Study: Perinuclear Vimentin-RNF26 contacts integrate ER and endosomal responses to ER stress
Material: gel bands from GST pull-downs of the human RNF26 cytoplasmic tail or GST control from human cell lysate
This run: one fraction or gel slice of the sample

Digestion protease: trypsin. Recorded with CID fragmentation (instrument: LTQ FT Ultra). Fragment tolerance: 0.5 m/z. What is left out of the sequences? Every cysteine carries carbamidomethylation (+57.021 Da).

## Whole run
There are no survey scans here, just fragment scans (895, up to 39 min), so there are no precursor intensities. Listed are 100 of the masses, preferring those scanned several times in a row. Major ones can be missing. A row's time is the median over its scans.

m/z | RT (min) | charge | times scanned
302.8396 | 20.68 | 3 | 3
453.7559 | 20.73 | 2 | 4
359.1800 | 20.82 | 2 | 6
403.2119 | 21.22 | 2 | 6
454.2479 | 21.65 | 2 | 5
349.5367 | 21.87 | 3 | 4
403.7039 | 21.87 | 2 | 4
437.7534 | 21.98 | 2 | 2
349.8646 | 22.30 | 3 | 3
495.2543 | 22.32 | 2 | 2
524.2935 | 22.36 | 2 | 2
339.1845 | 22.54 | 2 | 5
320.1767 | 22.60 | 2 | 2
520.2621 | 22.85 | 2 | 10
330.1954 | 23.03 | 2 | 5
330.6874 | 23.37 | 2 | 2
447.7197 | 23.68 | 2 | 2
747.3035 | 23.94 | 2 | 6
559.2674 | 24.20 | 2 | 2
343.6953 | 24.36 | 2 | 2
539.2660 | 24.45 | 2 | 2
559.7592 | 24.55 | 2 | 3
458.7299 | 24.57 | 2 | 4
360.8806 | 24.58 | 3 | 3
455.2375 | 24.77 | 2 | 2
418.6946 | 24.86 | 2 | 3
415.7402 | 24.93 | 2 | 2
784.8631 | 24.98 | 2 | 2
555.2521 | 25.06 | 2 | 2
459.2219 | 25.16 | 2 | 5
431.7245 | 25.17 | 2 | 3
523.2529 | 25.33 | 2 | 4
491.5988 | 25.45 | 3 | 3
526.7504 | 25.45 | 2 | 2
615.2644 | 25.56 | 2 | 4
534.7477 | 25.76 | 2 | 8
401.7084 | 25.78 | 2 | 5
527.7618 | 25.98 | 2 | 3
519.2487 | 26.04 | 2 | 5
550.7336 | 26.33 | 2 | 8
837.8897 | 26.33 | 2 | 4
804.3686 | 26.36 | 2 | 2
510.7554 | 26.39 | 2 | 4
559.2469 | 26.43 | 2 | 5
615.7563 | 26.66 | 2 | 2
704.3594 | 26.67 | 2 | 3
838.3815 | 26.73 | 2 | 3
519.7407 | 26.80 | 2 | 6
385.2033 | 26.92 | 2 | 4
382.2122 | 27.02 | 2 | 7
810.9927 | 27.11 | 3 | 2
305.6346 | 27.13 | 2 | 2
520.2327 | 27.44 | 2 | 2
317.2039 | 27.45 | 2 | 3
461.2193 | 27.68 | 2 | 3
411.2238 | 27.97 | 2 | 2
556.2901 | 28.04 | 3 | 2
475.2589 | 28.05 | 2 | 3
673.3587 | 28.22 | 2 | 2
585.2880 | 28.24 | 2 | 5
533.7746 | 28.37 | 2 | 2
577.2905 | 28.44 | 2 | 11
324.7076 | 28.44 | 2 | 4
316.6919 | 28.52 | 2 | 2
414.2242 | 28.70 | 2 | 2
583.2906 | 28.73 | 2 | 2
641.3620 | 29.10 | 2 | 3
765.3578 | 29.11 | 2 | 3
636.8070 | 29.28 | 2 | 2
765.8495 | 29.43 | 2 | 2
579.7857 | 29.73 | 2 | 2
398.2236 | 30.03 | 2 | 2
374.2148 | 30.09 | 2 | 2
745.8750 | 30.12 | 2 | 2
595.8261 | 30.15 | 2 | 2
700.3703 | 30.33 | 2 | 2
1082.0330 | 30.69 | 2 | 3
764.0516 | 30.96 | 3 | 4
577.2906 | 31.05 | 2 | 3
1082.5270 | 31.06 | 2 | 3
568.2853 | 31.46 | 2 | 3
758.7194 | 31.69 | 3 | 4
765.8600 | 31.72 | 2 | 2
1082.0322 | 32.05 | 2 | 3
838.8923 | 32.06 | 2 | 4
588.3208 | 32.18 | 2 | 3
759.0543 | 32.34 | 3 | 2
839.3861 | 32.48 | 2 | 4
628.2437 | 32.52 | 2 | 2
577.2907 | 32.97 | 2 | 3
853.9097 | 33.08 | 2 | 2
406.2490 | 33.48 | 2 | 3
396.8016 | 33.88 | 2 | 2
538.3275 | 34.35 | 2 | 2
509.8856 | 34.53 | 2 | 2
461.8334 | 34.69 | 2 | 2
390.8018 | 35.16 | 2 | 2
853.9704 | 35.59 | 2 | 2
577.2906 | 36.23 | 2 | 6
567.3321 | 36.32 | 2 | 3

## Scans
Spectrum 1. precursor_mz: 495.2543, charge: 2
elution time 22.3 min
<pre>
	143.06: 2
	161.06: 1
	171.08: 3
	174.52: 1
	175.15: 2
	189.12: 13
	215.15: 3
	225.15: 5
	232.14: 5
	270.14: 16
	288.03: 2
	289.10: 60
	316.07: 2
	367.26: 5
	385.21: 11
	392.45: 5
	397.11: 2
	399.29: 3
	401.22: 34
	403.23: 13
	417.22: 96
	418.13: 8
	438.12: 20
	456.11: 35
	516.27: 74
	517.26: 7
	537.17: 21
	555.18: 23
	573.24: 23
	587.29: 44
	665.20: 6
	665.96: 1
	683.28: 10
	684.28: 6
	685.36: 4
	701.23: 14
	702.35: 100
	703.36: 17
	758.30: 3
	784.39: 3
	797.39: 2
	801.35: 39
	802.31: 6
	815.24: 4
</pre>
Putative IDs:
#1 STVDAVQGGR (99%)
Source protein: E3 ubiquitin-protein ligase RNF31 (RNF31, Q96EP0)
What each peak is:
<pre>
	143.06: 2 "unassigned"
	161.06: 1 "a2"
	171.08: 3 "b2-H2O"
	174.52: 1 "unassigned"
	175.15: 2 "y1"
	189.12: 13 "b2"
	215.15: 3 "y2-NH3"
	225.15: 5 "unassigned"
	232.14: 5 "y2"
	270.14: 16 "b3-H2O"
	288.03: 2 "b3"
	289.10: 60 "y3"
	316.07: 2 "unassigned"
	367.26: 5 "unassigned"
	385.21: 11 "b4-H2O"
	392.45: 5 "unassigned"
	397.11: 2 "unassigned"
	399.29: 3 "unassigned"
	401.22: 34 "y8++"
	403.23: 13 "b4"
	417.22: 96 "y4"
	418.13: 8 "y4 isotope"
	438.12: 20 "unassigned"
	456.11: 35 "b5-H2O"
	516.27: 74 "y5"
	517.26: 7 "y5 isotope"
	537.17: 21 "unassigned"
	555.18: 23 "b6-H2O"
	573.24: 23 "b6"
	587.29: 44 "y6"
	665.20: 6 "unassigned"
	665.96: 1 "unassigned"
	683.28: 10 "b7-H2O"
	684.28: 6 "unassigned"
	685.36: 4 "unassigned"
	701.23: 14 "b7"
	702.35: 100 "y7"
	703.36: 17 "y7 isotope"
	758.30: 3 "b8"
	784.39: 3 "y8-NH3"
	797.39: 2 "b9-H2O"
	801.35: 39 "y8"
	802.31: 6 "y8 isotope"
	815.24: 4 "b9"
</pre>

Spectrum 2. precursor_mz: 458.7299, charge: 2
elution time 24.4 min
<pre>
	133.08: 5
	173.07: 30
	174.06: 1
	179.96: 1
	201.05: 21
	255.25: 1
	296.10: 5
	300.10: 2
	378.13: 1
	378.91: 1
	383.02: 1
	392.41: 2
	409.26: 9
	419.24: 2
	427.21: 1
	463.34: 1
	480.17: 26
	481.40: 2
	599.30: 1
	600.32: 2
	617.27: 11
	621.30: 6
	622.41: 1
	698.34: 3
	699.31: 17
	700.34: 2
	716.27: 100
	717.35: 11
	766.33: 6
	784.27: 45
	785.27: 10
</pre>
Putative IDs:
#1 SIVHPSYN (99%)
Source protein: Serine protease 1 (PRSS1, P00760, Bos taurus), a common contaminant
What each peak is:
<pre>
	133.08: 5 "y1"
	173.07: 30 "a2"
	174.06: 1 "unassigned"
	179.96: 1 "unassigned"
	201.05: 21 "b2"
	255.25: 1 "unassigned"
	296.10: 5 "y2"
	300.10: 2 "b3"
	378.13: 1 "unassigned"
	378.91: 1 "unassigned"
	383.02: 1 "unassigned"
	392.41: 2 "unassigned"
	409.26: 9 "a4"
	419.24: 2 "b4-H2O"
	427.21: 1 "unassigned"
	463.34: 1 "unassigned"
	480.17: 26 "y4"
	481.40: 2 "unassigned"
	599.30: 1 "unassigned"
	600.32: 2 "unassigned"
	617.27: 11 "y5"
	621.30: 6 "b6"
	622.41: 1 "b6 isotope"
	698.34: 3 "y6-H2O"
	699.31: 17 "y6-NH3"
	700.34: 2 "y6-NH3 isotope"
	716.27: 100 "y6"
	717.35: 11 "y6 isotope"
	766.33: 6 "b7-H2O"
	784.27: 45 "b7"
	785.27: 10 "b7 isotope"
</pre>

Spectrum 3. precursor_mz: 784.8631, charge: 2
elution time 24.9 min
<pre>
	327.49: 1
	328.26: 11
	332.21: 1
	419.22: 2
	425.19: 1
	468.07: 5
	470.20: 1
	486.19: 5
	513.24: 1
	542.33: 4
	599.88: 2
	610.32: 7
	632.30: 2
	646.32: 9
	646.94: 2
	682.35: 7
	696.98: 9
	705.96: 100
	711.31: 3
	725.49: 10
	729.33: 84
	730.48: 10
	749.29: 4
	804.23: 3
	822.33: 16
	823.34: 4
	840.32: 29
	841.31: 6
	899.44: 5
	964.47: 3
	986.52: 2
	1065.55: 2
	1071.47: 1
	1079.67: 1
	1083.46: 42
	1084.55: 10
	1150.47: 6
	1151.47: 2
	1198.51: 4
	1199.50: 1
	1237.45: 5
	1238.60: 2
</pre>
Putative IDs:
#1 ASPDDPSGLPGRSPDT (99%)
Source protein: Protein mono-ADP-ribosyltransferase PARP10 (PARP10, Q53GL7)
What each peak is:
<pre>
	327.49: 1 "unassigned"
	328.26: 11 "unassigned"
	332.21: 1 "unassigned"
	419.22: 2 "y4"
	425.19: 1 "unassigned"
	468.07: 5 "b5-H2O"
	470.20: 1 "unassigned"
	486.19: 5 "b5"
	513.24: 1 "unassigned"
	542.33: 4 "y11++"
	599.88: 2 "unassigned"
	610.32: 7 "unassigned"
	632.30: 2 "y6"
	646.32: 9 "unassigned"
	646.94: 2 "unassigned"
	682.35: 7 "unassigned"
	696.98: 9 "y14-H2O++"
	705.96: 100 "y14++"
	711.31: 3 "y7-H2O"
	725.49: 10 "b15++"
	729.33: 84 "y7"
	730.48: 10 "y7 isotope"
	749.29: 4 "y15++"
	804.23: 3 "unassigned"
	822.33: 16 "b9-H2O"
	823.34: 4 "unassigned"
	840.32: 29 "b9"
	841.31: 6 "b9 isotope"
	899.44: 5 "y9"
	964.47: 3 "unassigned"
	986.52: 2 "y10"
	1065.55: 2 "y11-H2O"
	1071.47: 1 "unassigned"
	1079.67: 1 "unassigned"
	1083.46: 42 "y11"
	1084.55: 10 "y11 isotope"
	1150.47: 6 "b12"
	1151.47: 2 "b12 isotope"
	1198.51: 4 "y12"
	1199.50: 1 "y12 isotope"
	1237.45: 5 "b13"
	1238.60: 2 "b13 isotope"
</pre>

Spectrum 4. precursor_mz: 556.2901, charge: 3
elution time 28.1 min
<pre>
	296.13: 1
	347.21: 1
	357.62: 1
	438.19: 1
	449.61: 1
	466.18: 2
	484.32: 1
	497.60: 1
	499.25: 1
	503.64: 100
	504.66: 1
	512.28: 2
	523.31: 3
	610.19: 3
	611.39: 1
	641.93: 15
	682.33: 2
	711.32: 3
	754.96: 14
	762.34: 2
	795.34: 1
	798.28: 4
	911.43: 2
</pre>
Putative IDs:
#1 ASPEPPGHVLAVYSSR (90%)
Source protein: Calpain-15 (CAPN15, O75808)
What each peak is:
<pre>
	296.13: 1 "unassigned"
	347.21: 1 "unassigned"
	357.62: 1 "unassigned"
	438.19: 1 "unassigned"
	449.61: 1 "unassigned"
	466.18: 2 "unassigned"
	484.32: 1 "unassigned"
	497.60: 1 "unassigned"
	499.25: 1 "unassigned"
	503.64: 100 "y14+++"
	504.66: 1 "unassigned"
	512.28: 2 "unassigned"
	523.31: 3 "unassigned"
	610.19: 3 "unassigned"
	611.39: 1 "unassigned"
	641.93: 15 "y12++"
	682.33: 2 "unassigned"
	711.32: 3 "unassigned"
	754.96: 14 "y14++"
	762.34: 2 "unassigned"
	795.34: 1 "unassigned"
	798.28: 4 "y15++"
	911.43: 2 "unassigned"
</pre>

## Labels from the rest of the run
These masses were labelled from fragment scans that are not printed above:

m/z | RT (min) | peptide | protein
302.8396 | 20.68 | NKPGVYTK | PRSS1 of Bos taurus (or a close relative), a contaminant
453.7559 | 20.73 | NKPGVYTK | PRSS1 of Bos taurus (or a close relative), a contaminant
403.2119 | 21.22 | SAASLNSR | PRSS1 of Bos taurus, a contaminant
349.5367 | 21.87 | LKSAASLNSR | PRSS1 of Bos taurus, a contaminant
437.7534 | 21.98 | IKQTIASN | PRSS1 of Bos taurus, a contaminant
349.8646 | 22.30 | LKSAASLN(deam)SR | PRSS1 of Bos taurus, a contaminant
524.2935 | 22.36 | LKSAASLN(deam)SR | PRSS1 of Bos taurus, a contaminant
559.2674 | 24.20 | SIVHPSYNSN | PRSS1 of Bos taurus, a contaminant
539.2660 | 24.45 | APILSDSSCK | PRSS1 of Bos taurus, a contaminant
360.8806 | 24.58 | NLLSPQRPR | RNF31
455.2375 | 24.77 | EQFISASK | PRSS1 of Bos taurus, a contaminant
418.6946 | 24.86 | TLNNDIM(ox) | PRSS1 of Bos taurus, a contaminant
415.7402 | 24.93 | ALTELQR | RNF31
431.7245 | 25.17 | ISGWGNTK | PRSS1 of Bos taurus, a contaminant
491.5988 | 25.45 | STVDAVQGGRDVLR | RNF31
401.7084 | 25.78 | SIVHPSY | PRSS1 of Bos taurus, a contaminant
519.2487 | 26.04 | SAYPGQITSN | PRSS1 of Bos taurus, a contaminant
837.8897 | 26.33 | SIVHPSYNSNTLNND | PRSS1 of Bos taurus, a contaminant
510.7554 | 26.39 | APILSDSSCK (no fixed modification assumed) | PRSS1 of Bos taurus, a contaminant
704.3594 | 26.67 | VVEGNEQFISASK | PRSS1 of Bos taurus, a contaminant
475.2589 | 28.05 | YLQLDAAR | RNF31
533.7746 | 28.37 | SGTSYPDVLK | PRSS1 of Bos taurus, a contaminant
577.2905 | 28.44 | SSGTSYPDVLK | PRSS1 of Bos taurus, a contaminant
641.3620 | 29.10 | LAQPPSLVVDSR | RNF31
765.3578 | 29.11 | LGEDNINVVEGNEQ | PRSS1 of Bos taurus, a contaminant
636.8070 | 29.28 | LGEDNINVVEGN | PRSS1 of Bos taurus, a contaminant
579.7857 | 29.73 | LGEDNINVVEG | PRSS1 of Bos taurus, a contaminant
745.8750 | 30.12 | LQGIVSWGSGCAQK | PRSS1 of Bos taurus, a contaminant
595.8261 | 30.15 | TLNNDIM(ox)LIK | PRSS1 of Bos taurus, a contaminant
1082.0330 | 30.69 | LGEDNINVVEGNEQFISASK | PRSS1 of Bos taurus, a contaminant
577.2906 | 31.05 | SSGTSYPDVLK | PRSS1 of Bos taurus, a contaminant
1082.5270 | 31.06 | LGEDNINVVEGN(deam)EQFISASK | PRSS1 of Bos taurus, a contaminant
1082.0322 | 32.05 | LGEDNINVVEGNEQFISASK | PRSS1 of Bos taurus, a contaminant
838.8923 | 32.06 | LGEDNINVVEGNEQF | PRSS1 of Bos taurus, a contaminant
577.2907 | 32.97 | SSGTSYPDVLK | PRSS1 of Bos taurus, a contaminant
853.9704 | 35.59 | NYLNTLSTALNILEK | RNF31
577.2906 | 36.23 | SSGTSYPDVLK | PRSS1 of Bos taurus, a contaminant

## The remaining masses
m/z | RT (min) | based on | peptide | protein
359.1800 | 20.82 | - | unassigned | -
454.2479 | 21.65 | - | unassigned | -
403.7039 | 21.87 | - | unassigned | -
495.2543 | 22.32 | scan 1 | STVDAVQGGR | RNF31
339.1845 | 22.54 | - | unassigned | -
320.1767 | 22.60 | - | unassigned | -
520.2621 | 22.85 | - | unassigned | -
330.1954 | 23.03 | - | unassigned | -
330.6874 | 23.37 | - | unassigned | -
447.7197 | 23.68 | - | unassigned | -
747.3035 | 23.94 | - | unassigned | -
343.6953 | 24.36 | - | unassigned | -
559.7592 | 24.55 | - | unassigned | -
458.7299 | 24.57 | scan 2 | SIVHPSYN | PRSS1 of Bos taurus, a contaminant
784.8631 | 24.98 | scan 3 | ASPDDPSGLPGRSPDT | PARP10
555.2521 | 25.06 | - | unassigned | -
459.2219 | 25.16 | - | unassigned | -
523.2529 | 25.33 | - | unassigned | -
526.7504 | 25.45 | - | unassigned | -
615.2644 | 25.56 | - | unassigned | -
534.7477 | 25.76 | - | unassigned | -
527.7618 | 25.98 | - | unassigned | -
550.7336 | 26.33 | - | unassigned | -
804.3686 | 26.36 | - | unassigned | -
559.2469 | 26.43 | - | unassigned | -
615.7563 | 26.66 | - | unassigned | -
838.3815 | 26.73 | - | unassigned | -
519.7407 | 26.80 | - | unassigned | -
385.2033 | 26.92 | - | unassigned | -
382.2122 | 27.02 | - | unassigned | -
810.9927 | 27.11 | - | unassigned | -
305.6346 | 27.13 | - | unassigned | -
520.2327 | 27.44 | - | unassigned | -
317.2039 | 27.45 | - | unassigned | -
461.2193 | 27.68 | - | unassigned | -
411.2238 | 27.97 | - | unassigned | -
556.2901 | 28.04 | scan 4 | ASPEPPGHVLAVYSSR | CAPN15
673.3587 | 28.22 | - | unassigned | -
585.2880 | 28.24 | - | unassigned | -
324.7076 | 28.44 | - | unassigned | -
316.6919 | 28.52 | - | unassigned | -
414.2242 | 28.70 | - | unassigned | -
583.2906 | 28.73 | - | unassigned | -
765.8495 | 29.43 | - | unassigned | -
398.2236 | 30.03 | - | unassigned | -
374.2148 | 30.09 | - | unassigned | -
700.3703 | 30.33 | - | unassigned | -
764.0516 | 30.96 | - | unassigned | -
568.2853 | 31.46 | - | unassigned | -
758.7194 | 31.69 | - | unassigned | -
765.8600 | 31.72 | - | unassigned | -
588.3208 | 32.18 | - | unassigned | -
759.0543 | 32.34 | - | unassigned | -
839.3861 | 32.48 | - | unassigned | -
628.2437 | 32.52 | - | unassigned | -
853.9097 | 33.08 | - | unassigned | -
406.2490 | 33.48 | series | probably an ethoxylated polymer, in a series with steps of C2H4O | -
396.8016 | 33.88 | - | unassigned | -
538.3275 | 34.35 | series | probably an ethoxylated polymer, in a series with steps of C2H4O | -
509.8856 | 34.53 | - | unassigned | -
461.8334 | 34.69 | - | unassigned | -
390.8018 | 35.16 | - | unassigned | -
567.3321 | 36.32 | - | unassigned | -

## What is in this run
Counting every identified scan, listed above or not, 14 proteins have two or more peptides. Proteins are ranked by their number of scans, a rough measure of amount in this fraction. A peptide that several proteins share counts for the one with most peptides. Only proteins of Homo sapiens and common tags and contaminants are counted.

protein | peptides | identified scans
Serine protease 1 (PRSS1, P00760, Bos taurus), a common contaminant | 51 | 156
E3 ubiquitin-protein ligase RNF31 (RNF31, Q96EP0) | 34 | 54
Ubiquitin-ribosomal protein eL40 fusion protein (UBA52, P62987) (or a close relative) | 8 | 49
Protein mono-ADP-ribosyltransferase PARP10 (PARP10, Q53GL7) | 16 | 18
Glutathione S-transferase class-mu 26 kDa isozyme (P08515, Schistosoma japonicum) | 13 | 17
Keratin, type II cytoskeletal 1 (KRT1, P04264), a common contaminant | 10 | 11
Calpain-15 (CAPN15, O75808) | 7 | 9
Keratin, type I cytoskeletal 9 (KRT9, P35527), a common contaminant | 6 | 7
Epidermal growth factor receptor substrate 15 (EPS15, P42566) | 6 | 7
Ubiquitin carboxyl-terminal hydrolase 15 (USP15, Q9Y4E8) | 5 | 5
E3 ubiquitin-protein ligase RNF26 (RNF26, Q9BY78) | 4 | 4
Ubiquitin carboxyl-terminal hydrolase CYLD (CYLD, Q9NQC7) | 3 | 3
Glutathione S-transferase P (GSTP1, P09211) | 3 | 3
Keratin, type I cytoskeletal 10 (KRT10, P13645), a common contaminant | 2 | 2